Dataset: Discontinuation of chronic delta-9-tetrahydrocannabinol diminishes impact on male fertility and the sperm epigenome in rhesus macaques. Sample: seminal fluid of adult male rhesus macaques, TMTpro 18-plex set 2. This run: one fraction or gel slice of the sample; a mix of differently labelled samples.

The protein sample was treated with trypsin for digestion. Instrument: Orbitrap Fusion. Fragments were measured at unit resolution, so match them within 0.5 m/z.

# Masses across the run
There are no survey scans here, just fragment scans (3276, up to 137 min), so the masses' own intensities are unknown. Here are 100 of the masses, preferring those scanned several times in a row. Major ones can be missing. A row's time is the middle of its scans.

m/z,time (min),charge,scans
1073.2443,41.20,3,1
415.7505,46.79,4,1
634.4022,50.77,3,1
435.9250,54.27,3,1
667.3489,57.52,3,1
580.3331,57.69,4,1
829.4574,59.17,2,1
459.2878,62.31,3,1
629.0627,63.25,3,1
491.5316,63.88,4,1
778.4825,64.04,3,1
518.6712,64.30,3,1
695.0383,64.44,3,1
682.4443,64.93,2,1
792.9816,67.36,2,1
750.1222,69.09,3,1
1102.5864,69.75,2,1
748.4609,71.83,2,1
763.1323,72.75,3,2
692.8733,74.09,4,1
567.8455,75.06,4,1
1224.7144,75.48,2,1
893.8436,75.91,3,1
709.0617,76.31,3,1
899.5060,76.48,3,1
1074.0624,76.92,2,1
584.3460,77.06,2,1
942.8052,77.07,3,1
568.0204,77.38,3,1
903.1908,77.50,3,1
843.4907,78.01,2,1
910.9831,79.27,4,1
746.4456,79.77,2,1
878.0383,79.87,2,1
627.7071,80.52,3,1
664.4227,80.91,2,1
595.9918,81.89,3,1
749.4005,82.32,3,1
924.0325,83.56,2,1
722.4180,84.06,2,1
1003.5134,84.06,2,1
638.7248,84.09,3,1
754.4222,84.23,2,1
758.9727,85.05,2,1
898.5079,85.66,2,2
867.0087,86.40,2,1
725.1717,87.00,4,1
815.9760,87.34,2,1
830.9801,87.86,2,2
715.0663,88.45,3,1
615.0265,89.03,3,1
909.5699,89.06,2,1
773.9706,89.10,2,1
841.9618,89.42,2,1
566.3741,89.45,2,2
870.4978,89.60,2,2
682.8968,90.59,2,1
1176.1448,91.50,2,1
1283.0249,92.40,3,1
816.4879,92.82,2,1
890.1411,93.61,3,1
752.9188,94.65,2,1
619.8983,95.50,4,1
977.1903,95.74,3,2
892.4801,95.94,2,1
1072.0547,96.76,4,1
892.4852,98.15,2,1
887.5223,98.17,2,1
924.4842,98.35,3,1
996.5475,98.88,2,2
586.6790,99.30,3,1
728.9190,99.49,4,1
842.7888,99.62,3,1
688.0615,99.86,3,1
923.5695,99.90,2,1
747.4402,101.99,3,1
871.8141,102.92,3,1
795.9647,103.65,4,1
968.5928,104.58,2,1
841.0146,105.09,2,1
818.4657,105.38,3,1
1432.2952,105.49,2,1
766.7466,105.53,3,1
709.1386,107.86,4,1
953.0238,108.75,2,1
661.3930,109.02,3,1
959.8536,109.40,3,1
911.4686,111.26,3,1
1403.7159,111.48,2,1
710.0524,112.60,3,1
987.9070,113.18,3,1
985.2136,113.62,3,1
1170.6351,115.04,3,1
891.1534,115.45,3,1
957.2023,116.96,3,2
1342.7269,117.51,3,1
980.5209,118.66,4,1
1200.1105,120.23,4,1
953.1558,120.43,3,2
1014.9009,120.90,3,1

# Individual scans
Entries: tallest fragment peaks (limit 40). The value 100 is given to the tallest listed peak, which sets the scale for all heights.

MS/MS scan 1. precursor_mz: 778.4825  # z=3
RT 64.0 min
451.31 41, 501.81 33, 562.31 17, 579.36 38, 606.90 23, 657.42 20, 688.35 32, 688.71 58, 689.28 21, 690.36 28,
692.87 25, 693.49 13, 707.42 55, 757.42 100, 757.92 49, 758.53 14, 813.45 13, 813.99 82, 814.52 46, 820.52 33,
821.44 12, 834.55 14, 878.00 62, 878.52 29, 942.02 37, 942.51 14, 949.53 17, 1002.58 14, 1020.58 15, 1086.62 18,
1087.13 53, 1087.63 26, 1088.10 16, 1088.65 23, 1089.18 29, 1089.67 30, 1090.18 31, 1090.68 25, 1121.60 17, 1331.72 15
Assignment: (+304.21)-PK(+304.21)PAPLTAEIQQK(+304.21)
Reliability: 99%
Assignments: 451.31 = y1 +K(+304.21), 579.36 = y2 +Q, 707.42 = y3 +Q, 820.52 = y4 +I, 949.53 = y5 +E, 1020.58 = y6 +A, 1121.60 = y7 +T, 1331.72 = y9 +PL, 834.55 = b2 +(+304.21)-PK(+304.21), 1002.58 = b4 +PA, 606.90 = b6++ +PL, 757.42 = b9++ +TAE, 813.99 = b10++ +I, 878.00 = b11++ +Q, 942.02 = b12++ +Q, 562.31 = y2-NH3, 690.36 = y3-NH3, 501.81 = b4++ or y6-H2O++, 657.42 = b7++ or y9-H2O++, 692.87 = b8++ or y10-H2O++, 821.44 = y4 isotope

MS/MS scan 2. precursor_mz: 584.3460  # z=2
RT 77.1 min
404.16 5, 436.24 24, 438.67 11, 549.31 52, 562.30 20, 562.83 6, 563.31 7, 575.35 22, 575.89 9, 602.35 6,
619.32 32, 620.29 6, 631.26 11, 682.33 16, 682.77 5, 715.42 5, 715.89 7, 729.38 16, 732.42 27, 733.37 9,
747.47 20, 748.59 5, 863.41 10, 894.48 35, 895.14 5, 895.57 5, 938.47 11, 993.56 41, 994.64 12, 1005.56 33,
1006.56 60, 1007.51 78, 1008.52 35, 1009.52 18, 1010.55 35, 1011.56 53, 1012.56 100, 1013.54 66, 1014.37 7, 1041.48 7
Assignment: (+304.21)-MLPTFVR
Reliability: 99%
Assignments: 619.32 = y5, 732.42 = y6 +L, 436.24 = b1 +(+304.21)-M, 549.31 = b2 +L, 747.47 = b4 +PT, 894.48 = b5 +F, 993.56 = b6 +V, 404.16 = y3-NH3, 602.35 = y5-NH3, 715.42 = y6-NH3, 729.38 = b4-H2O, 575.35 = prec-H2O++, 620.29 = y5 isotope, 733.37 = y6 isotope, 748.59 = b4 isotope, 994.64 = b6 isotope

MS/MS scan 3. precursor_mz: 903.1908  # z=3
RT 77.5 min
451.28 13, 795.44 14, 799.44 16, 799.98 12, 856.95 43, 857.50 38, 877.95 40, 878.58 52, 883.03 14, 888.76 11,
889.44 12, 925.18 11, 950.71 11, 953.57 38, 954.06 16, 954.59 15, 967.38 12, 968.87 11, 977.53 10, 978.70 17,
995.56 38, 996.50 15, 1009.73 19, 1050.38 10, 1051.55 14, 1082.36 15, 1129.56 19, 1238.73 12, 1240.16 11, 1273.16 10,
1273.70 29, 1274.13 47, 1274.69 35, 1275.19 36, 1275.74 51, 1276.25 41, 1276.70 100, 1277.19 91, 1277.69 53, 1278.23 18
Assignment: (+304.21)-TK(+304.21)DLLFRDDTVC(+57.02)LAK(+304.21)
Reliability: 90%
Assignments: 451.28 = y1 +K(+304.21), 795.44 = y4 +C(+57.02)LA, 995.56 = y6 +TV, 877.95 = y12++, 953.57 = b3 +(+304.21)-TK(+304.21)D, 799.44 = b8++, 856.95 = b9++ +D, 1129.56 = b14++, 977.53 = y6-H2O, 996.50 = y6 isotope

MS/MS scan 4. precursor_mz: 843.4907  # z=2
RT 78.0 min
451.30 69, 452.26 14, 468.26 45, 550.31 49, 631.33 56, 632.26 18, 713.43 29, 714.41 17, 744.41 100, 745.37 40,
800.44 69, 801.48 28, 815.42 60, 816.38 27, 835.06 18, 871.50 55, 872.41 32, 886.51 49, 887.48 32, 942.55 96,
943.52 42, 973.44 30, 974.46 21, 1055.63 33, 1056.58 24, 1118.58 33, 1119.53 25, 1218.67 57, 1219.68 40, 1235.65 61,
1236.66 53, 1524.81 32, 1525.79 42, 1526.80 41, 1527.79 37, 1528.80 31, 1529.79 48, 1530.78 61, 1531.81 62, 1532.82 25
Assignment: (+304.21)-YYIAASYVK(+304.21)
Reliability: 99%
Assignments: 451.30 = y1 +K(+304.21), 550.31 = y2 +V, 713.43 = y3 +Y, 800.44 = y4 +S, 871.50 = y5 +A, 942.55 = y6 +A, 1055.63 = y7 +I, 1218.67 = y8 +Y, 468.26 = b1 +(+304.21)-Y, 631.33 = b2 +Y, 744.41 = b3 +I, 815.42 = b4 +A, 886.51 = b5 +A, 973.44 = b6 +S, 1235.65 = b8 +YV, 1118.58 = b7-H2O, 452.26 = y1 isotope, 632.26 = b2 isotope, 714.41 = y3 isotope, 745.37 = b3 isotope, 801.48 = y4 isotope, 816.38 = b4 isotope, 872.41 = y5 isotope, 887.48 = b5 isotope, 943.52 = y6 isotope, 974.46 = b6 isotope, 1056.58 = y7 isotope, 1119.53 = b7-H2O isotope, 1219.68 = y8 isotope, 1236.66 = b8 isotope

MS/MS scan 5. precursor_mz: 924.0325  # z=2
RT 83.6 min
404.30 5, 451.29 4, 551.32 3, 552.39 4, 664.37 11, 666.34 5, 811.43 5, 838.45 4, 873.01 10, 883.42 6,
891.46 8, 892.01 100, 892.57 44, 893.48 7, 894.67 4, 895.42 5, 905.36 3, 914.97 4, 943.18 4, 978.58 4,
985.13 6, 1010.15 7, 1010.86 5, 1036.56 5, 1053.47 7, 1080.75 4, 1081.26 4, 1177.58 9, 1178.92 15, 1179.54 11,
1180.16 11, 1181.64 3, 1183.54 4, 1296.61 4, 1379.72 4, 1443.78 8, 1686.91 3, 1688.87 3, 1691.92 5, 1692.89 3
Assignment: (+304.21)-VFLM(+15.99)IEQNTK(+304.21)
Reliability: 99%
Assignments: 451.29 = y1 +K(+304.21), 552.39 = y2 +T, 666.34 = y3 +N, 1036.56 = y6 +IEQ, 1183.54 = y7 +M(+15.99), 1296.61 = y8 +L, 1443.78 = y9 +F, 404.30 = b1 +(+304.21)-V, 551.32 = b2 +F, 664.37 = b3 +L, 811.43 = b4 +M(+15.99), 1053.47 = b6 +IE, 1181.64 = b7 +Q, 905.36 = y5-H2O, 1379.72 = b9-NH3, 914.97 = prec-H2O++

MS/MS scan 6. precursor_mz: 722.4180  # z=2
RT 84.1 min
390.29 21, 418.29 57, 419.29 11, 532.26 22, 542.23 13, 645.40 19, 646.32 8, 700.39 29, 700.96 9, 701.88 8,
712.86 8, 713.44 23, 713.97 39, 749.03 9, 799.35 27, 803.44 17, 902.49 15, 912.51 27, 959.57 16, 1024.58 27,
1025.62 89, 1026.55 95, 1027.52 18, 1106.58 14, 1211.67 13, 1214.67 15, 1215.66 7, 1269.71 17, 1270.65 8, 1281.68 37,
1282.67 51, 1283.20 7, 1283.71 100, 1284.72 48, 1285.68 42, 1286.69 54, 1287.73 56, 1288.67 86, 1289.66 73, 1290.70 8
Assignment: (+304.21)-LNLGTVGFYR
Reliability: 99%
Assignments: 542.23 = y4, 799.35 = y7 +GTV, 912.51 = y8 +L, 1026.55 = y9 +N, 418.29 = b1 +(+304.21)-L, 532.26 = b2 +N, 645.40 = b3 +L, 803.44 = b5 +GT, 902.49 = b6 +V, 959.57 = b7 +G, 1106.58 = b8 +F, 1269.71 = b9 +Y, 390.29 = a1, 713.44 = prec-H2O++, 419.29 = b1 isotope, 646.32 = b3 isotope, 1027.52 = y9 isotope, 1270.65 = b9 isotope

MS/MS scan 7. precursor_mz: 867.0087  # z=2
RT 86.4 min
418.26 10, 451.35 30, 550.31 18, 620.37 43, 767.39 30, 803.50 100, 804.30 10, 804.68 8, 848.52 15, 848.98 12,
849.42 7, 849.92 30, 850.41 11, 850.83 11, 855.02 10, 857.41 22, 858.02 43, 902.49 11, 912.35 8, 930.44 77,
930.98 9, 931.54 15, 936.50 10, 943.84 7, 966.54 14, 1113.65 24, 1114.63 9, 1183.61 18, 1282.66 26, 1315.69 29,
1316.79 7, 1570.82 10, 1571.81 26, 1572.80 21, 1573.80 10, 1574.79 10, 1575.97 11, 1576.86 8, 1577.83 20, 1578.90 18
Assignment: (+304.21)-ISDFYPGVVK(+304.21)
Reliability: 99%
Assignments: 451.35 = y1 +K(+304.21), 550.31 = y2 +V, 803.50 = y5 +PGV, 966.54 = y6 +Y, 1113.65 = y7 +F, 1315.69 = y9 +SD, 418.26 = b1 +(+304.21)-I, 620.37 = b3 +SD, 767.39 = b4 +F, 930.44 = b5 +Y, 1183.61 = b8 +PGV, 1282.66 = b9 +V, 912.35 = b5-H2O, 902.49 = a5, 858.02 = prec-H2O++, 804.30 = y5 isotope, 1114.63 = y7 isotope, 1316.79 = y9 isotope

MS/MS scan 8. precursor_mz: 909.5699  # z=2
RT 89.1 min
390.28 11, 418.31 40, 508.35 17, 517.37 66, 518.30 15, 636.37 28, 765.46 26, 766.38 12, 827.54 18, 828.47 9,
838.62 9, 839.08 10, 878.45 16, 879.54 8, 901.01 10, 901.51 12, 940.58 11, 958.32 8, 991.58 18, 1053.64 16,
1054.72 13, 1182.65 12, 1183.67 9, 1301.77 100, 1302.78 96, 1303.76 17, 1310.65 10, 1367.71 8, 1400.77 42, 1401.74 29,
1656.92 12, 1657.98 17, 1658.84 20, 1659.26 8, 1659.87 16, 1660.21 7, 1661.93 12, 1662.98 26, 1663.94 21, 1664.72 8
Assignment: (+304.21)-IVPNVLLEQGK(+304.21)
Reliability: 99%
Assignments: 508.35 = y2 +GK(+304.21), 636.37 = y3 +Q, 765.46 = y4 +E, 878.45 = y5 +L, 991.58 = y6 +L, 1301.77 = y9 +PNV, 1400.77 = y10 +V, 418.31 = b1 +(+304.21)-I, 517.37 = b2 +V, 827.54 = b5 +PNV, 940.58 = b6 +L, 1053.64 = b7 +L, 1182.65 = b8 +E, 1310.65 = b9 +Q, 1367.71 = b10 +G, 390.28 = a1, 901.51 = prec-NH3++, 518.30 = b2 isotope, 766.38 = y4 isotope, 828.47 = b5 isotope, 879.54 = y5 isotope, 1054.72 = b7 isotope, 1183.67 = b8 isotope, 1302.78 = y9 isotope, 1401.74 = y10 isotope

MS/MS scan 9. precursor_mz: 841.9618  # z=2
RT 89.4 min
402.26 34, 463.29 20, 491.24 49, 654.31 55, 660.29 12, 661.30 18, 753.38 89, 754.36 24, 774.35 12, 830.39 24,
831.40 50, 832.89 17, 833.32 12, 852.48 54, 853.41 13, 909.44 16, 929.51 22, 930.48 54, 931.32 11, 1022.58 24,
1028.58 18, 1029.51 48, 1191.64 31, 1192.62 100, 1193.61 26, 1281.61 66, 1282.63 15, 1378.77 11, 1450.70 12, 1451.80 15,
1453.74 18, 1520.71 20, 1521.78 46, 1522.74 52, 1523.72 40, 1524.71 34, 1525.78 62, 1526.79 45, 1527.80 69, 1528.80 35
Assignment: (+304.21)-WYVVGLSGN(+0.98)AVGR
Reliability: 98%
Assignments: 402.26 = y4, 661.30 = y7 +SGN(+0.98), 774.35 = y8 +L, 831.40 = y9 +G, 930.48 = y10 +V, 1029.51 = y11 +V, 1192.62 = y12 +Y, 491.24 = b1 +(+304.21)-W, 654.31 = b2 +Y, 753.38 = b3 +V, 852.48 = b4 +V, 909.44 = b5 +G, 1022.58 = b6 +L, 1281.61 = b9 +SGN(+0.98), 1451.80 = b11 +AV, 463.29 = a1, 832.89 = prec-H2O++, 754.36 = b3 isotope, 853.41 = b4 isotope, 931.32 = y10 isotope, 1193.61 = y12 isotope, 1282.63 = b9 isotope

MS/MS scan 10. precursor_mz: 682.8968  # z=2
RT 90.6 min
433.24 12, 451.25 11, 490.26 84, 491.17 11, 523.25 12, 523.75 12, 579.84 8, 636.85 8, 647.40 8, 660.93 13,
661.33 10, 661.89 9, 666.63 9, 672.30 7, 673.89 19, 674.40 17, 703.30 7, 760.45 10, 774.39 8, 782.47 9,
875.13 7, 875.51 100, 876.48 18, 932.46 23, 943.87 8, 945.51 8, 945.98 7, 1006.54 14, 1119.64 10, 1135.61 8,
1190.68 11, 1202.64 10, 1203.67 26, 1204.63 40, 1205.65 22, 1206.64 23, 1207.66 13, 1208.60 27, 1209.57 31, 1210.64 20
Assignment: (+304.21)-QTLLDMIAR
Reliability: 99%
Assignments: 490.26 = y4, 932.46 = y8, 433.24 = b1 +(+304.21)-Q, 647.40 = b3 +TL, 760.45 = b4 +L, 875.51 = b5 +D, 1006.54 = b6 +M, 1119.64 = b7 +I, 1190.68 = b8 +A, 673.89 = prec-H2O++, 491.17 = y4 isotope, 876.48 = b5 isotope

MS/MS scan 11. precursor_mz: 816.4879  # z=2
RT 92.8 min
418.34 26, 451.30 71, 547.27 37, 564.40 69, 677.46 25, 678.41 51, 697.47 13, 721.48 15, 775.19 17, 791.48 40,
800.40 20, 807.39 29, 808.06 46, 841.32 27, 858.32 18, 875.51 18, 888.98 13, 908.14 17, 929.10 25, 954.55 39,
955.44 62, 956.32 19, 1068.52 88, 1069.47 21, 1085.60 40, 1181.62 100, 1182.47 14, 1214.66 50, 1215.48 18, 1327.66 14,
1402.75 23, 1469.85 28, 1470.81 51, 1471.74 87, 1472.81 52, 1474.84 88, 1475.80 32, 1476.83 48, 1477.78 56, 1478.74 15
Assignment: (+304.21)-LEMYNILK(+304.21)
Reliability: 99%
Assignments: 451.30 = y1 +K(+304.21), 564.40 = y2 +L, 677.46 = y3 +I, 791.48 = y4 +N, 954.55 = y5 +Y, 1085.60 = y6 +M, 1214.66 = y7 +E, 418.34 = b1 +(+304.21)-L, 547.27 = b2 +E, 678.41 = b3 +M, 841.32 = b4 +Y, 955.44 = b5 +N, 1068.52 = b6 +I, 1181.62 = b7 +L, 807.39 = prec-H2O++, 956.32 = b5 isotope, 1069.47 = b6 isotope, 1182.47 = b7 isotope, 1215.48 = y7 isotope

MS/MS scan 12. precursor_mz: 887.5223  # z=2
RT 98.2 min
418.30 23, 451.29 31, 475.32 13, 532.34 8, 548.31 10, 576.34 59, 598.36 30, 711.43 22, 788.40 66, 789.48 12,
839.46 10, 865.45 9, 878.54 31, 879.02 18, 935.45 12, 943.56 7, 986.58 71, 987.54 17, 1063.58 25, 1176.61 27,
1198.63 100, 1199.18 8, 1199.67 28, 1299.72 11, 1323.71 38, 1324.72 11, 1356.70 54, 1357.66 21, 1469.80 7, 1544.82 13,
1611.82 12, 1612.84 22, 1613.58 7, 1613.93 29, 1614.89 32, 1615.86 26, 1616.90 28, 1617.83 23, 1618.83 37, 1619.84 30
Assignment: (+304.21)-LGTPDFQLFK(+304.21)
Reliability: 99%
Assignments: 451.29 = y1 +K(+304.21), 598.36 = y2 +F, 711.43 = y3 +L, 839.46 = y4 +Q, 986.58 = y5 +F, 1198.63 = y7 +PD, 1299.72 = y8 +T, 1356.70 = y9 +G, 418.30 = b1 +(+304.21)-L, 475.32 = b2 +G, 576.34 = b3 +T, 788.40 = b5 +PD, 935.45 = b6 +F, 1063.58 = b7 +Q, 1176.61 = b8 +L, 1323.71 = b9 +F, 548.31 = a3, 878.54 = prec-H2O++, 789.48 = b5 isotope, 987.54 = y5 isotope, 1324.72 = b9 isotope, 1357.66 = y9 isotope

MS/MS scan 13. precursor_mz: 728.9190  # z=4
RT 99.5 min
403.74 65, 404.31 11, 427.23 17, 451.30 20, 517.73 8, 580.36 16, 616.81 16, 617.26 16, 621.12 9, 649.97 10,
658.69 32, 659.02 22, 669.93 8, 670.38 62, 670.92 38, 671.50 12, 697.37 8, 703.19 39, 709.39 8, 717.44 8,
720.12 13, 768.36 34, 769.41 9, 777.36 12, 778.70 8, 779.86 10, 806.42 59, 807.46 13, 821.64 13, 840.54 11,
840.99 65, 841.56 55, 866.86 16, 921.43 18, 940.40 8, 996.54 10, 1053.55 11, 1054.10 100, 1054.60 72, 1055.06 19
Assignment: (+304.21)-K(+304.21)ADVGFLPPFPTLDPEEK(+304.21)
Reliability: 99%
Assignments: 451.30 = y1 +K(+304.21), 580.36 = y2 +E, 709.39 = y3 +E, 806.42 = y4 +P, 403.74 = y4++, 921.43 = y5 +D, 517.73 = y6++ +L, 616.81 = y8++ +PT, 670.38 = b7++, 840.99 = b10++ +PPF, 940.40 = b12++ +PT, 996.54 = b13++ +L, 1054.10 = b14++ +D, 807.46 = y4 isotope

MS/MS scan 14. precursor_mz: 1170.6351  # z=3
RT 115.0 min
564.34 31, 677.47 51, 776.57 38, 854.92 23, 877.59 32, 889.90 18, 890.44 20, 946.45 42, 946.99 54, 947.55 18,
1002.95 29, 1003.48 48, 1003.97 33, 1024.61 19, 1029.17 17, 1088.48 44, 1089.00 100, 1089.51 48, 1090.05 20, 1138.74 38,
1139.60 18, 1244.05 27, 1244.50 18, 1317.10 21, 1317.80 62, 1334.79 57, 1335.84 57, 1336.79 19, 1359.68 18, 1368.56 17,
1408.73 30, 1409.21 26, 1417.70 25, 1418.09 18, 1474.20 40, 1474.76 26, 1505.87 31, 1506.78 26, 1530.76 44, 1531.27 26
Assignment: (+304.21)-ENFLHMSVQSDDALLGNPVNFTVILK(+304.21)
Reliability: 90%
Assignments: 564.34 = y2 +LK(+304.21), 677.47 = y3 +I, 776.57 = y4 +V, 877.59 = y5 +T, 1024.61 = y6 +F, 1138.74 = y7 +N, 1334.79 = y9 +PV, 1505.87 = y11 +GN, 889.90 = b13++, 946.45 = b14++ +L, 1003.48 = b15++ +L, 1089.00 = b17++ +GN, 1244.05 = b20++ +PVN, 1317.10 = b21++ +F, 1417.70 = b23++ +TV, 1474.20 = b24++ +I, 1530.76 = b25++ +L, 1139.60 = y7 isotope, 1335.84 = y9 isotope, 1506.78 = y11 isotope

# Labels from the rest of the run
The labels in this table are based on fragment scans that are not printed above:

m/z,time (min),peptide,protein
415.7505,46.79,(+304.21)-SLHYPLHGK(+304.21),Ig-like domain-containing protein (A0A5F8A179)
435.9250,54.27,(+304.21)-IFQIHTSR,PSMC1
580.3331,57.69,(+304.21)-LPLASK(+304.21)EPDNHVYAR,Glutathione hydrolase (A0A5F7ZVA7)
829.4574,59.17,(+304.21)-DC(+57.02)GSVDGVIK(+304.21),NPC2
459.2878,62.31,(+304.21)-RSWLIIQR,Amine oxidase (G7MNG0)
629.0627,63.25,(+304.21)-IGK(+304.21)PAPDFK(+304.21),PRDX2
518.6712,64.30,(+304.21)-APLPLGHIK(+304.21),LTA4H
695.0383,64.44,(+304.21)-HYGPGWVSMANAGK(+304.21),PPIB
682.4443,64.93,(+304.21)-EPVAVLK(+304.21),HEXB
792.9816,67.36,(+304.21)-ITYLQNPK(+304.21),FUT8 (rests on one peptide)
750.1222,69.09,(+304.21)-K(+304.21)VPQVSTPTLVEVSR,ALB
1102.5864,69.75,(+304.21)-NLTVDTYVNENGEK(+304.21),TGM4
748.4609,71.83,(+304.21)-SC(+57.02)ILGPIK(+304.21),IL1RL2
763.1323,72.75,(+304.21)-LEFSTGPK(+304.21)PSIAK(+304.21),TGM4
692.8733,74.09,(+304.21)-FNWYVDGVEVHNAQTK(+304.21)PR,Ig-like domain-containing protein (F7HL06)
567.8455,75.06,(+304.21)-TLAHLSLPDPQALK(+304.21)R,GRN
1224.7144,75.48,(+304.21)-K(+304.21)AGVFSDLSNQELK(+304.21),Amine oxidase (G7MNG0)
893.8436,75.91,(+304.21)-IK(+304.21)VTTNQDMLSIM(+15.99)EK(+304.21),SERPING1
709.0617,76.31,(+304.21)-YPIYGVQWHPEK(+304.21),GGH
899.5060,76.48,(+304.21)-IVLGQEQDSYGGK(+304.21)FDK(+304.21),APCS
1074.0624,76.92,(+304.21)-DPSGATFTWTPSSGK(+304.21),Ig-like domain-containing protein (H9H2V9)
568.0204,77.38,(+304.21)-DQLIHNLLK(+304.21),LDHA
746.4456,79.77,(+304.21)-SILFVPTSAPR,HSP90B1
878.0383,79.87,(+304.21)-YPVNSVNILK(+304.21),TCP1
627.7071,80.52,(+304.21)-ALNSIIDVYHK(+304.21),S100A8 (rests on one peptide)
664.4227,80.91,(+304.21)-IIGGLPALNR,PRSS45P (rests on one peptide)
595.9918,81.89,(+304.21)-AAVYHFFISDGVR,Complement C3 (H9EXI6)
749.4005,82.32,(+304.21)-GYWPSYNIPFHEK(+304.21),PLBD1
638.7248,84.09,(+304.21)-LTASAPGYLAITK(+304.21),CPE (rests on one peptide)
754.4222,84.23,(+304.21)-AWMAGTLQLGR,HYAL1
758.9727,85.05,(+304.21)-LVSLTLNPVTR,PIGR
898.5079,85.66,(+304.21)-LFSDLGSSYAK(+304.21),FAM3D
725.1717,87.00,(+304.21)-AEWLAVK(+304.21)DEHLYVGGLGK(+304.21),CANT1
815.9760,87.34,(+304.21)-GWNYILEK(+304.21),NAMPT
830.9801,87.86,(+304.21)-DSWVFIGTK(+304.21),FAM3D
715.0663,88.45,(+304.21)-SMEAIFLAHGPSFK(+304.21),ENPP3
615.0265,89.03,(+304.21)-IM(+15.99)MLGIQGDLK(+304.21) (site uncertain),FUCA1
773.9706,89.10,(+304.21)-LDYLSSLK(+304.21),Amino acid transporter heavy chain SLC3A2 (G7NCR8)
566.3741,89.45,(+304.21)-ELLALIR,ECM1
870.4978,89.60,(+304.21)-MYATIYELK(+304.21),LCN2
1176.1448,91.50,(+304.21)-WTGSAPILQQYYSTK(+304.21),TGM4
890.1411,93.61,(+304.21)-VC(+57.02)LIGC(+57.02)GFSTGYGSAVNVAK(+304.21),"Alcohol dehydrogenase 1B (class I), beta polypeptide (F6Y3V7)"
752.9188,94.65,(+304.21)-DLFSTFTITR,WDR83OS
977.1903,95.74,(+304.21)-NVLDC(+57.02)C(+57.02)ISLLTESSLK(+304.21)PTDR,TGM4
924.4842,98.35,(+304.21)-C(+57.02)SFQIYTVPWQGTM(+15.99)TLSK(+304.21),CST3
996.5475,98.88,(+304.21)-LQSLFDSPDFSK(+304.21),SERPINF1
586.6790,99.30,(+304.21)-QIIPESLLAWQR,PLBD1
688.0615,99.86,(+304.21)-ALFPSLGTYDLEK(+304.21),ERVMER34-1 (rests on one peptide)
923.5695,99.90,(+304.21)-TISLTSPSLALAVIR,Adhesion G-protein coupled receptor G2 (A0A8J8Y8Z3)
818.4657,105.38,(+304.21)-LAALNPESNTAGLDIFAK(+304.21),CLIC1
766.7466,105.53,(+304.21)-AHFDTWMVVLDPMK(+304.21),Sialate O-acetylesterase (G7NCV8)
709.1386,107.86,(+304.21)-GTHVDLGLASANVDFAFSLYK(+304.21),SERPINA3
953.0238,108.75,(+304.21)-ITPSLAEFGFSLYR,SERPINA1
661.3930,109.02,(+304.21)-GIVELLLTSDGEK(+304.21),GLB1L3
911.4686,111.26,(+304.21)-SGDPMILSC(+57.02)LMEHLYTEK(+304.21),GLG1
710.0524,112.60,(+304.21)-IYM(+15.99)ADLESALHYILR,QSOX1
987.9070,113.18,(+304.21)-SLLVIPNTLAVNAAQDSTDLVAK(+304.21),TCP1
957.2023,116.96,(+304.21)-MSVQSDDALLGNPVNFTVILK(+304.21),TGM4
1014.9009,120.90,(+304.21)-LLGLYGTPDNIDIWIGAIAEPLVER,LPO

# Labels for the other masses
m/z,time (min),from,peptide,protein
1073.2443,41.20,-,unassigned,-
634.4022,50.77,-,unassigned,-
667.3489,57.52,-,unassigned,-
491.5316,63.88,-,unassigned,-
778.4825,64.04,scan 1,(+304.21)-PK(+304.21)PAPLTAEIQQK(+304.21),CTSC
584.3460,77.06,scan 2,(+304.21)-MLPTFVR,hexokinase (G7N2A3)
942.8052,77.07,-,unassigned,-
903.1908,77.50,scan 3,(+304.21)-TK(+304.21)DLLFRDDTVC(+57.02)LAK(+304.21),Serotransferrin (F7DHR8)
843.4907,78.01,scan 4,(+304.21)-YYIAASYVK(+304.21),GGH
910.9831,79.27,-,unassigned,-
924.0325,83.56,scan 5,(+304.21)-VFLM(+15.99)IEQNTK(+304.21),SERPINA1
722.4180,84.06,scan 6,(+304.21)-LNLGTVGFYR,NPEPPS
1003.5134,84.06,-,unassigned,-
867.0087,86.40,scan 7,(+304.21)-ISDFYPGVVK(+304.21),Ig-like domain-containing protein (F7GMK4)
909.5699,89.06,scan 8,(+304.21)-IVPNVLLEQGK(+304.21),Citrate synthase (F7HGU4)
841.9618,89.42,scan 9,(+304.21)-WYVVGLSGN(+0.98)AVGR,LCN2
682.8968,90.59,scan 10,(+304.21)-QTLLDMIAR,CUL3
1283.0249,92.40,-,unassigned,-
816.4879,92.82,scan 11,(+304.21)-LEMYNILK(+304.21),threonine--tRNA ligase (G7MV22)
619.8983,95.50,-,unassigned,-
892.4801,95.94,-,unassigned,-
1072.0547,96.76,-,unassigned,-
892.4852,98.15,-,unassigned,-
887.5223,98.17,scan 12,(+304.21)-LGTPDFQLFK(+304.21),A1BG
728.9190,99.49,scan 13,(+304.21)-K(+304.21)ADVGFLPPFPTLDPEEK(+304.21),AFM
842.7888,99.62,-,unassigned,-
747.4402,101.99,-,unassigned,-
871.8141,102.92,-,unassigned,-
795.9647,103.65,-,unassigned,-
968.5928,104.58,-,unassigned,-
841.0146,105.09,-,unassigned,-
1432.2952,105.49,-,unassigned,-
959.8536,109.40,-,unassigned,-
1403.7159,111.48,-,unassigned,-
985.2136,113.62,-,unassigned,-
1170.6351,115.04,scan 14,(+304.21)-ENFLHMSVQSDDALLGNPVNFTVILK(+304.21),TGM4
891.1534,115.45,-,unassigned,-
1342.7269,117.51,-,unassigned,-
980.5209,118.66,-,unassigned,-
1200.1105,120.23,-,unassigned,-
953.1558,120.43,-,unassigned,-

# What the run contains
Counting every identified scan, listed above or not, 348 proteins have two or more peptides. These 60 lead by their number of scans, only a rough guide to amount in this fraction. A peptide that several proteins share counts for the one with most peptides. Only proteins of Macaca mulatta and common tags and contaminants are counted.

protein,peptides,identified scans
"Protein-glutamine gamma-glutamyltransferase 4 (TGM4, A0A5F8AHV0)",54,168
"Albumin (ALB, Q28522)",53,89
"Serpin family A member 5 (SERPINA5, A0A5F8AF89)",31,75
"Lipocalin 2 (LCN2, H9H4D4)",16,73
Semenogelin II (A0A5F8AN13),28,33
"Lactotransferrin (LTF, F7BYZ5)",21,29
Ig-like domain-containing protein (F7HL06),18,26
"Serpin family A member 3 (SERPINA3, F6SL92)",10,24
"Complement C3 (C3, H9EXI6)",20,22
Ig-like domain-containing protein (F7GMK4),11,20
"acid phosphatase (ACP3, F7FVP6)",8,18
"Prostate-specific antigen (KLK3, P33619)",15,17
"Alpha-1-antitrypsin (SERPINA1, F6U0C8)",15,17
"Phosphoglycerate kinase (PGK2, F7H0D2)",8,17
"Plasma protease C1 inhibitor (SERPING1, F7F4G6)",10,16
"Cystatin-C (CST3, O19092)",7,16
"Lactoperoxidase (LPO, F7BAC5)",13,15
"NPC intracellular cholesterol transporter 2 (NPC2, I0FNJ1)",11,15
"Extracellular matrix protein 1 (ECM1, A0A5K1UPK1)",10,15
"Prostaglandin-H2 D-isomerase (PTGDS, F7EEW0)",9,15
"Semenogelin-2 (SEMG2, Q95196)",13,14
"Glucose-6-phosphate isomerase (GPI, A0A1D5Q5F5)",13,14
"Glutathione hydrolase (LOC700936, A0A5F7ZVA7)",10,14
"WAP four-disulfide core domain protein 5 (SLPI, A0A5F7ZQ54)",11,13
"Clusterin (CLU, A0A5F7ZJ02)",10,13
"BPI fold-containing family B member 1 (BPIFB1, A0A5F8A3R2)",11,12
"Serotransferrin (TF, F7DHR8)",11,11
"Carboxylic ester hydrolase (CES5A, F7AIM4)",9,11
"CD177 molecule (CD177, F7H098)",6,11
"Beta-microseminoprotein (MSMB, P25142)",10,10
"Vitamin D-binding protein (GC, F6WR51)",10,10
"Complement component C7 (C7, A0A1D5Q0A8)",8,10
"Sulfhydryl oxidase (QSOX1, H9YYW9)",8,10
"Cation-independent mannose-6-phosphate receptor (IGF2R, F6RDI1)",9,9
"Putative: complement C4-A isoform 1 (C4A, H9FF97)",9,9
"Aminopeptidase (ANPEP, F6VKN1)",9,9
"Aminopeptidase (NPEPPS, H9ZFL2)",9,9
"Polymeric immunoglobulin receptor (PIGR, F6WY82)",9,9
"Ezrin (EZR, F6QSQ3)",9,9
"Keratin, type II cytoskeletal 1 (KRT1, P04264, Homo sapiens), a common contaminant",8,9
"Serpin family F member 1 (SERPINF1, F6ZGR2)",8,9
"FAM3 metabolism regulating signaling molecule D (FAM3D, A0A5F7ZB60)",6,9
"Epididymal sperm-binding protein 1 (ELSPBP1, D1YSI4)",6,9
"Heat shock protein 90 alpha family class A member 1 (HSP90AA1, A0A5F8ARZ4)",8,8
"Galectin-3-binding protein (LGALS3BP, A0A5F8ARF6)",8,8
"Cathepsin D (IFITM10, A0A5F7ZK31)",8,8
"Beta-hexosaminidase (HEXB, A0A5F7ZGX4)",8,8
"Alpha-mannosidase 2C1 (MAN2C1, I0FGW0)",7,8
"Dipeptidyl peptidase 4 (DPP4, F6VRB0)",7,8
"Hemopexin (EGK_06541, G7NE15)",7,8
"Pentraxin family member (APCS, F7H1V9)",7,8
"ATP-dependent 6-phosphofructokinase (PFKP, H9FVT1)",7,8
"Alpha-1-antitrypsin (LOC701220, A0A5F8ANV5)",6,8
"Ribonuclease T2 (RNASET2, F7ASF6)",4,8
"hexokinase (EGK_19775, G7N2A3)",7,7
"Ectonucleotide pyrophosphatase/phosphodiesterase family member 3 (ENPP3, F6TH66)",7,7
"Serpin family F member 2 (SERPINF2, F7BTD3)",7,7
"N-acetylglucosamine-6-sulfatase (GNS, A0A1D5QTV5)",7,7
"Peptidase S1 domain-containing protein (EGK_12957, G7NQN4)",7,7
"Cystatin E/M (CST6, A0A5F8AIP9)",7,7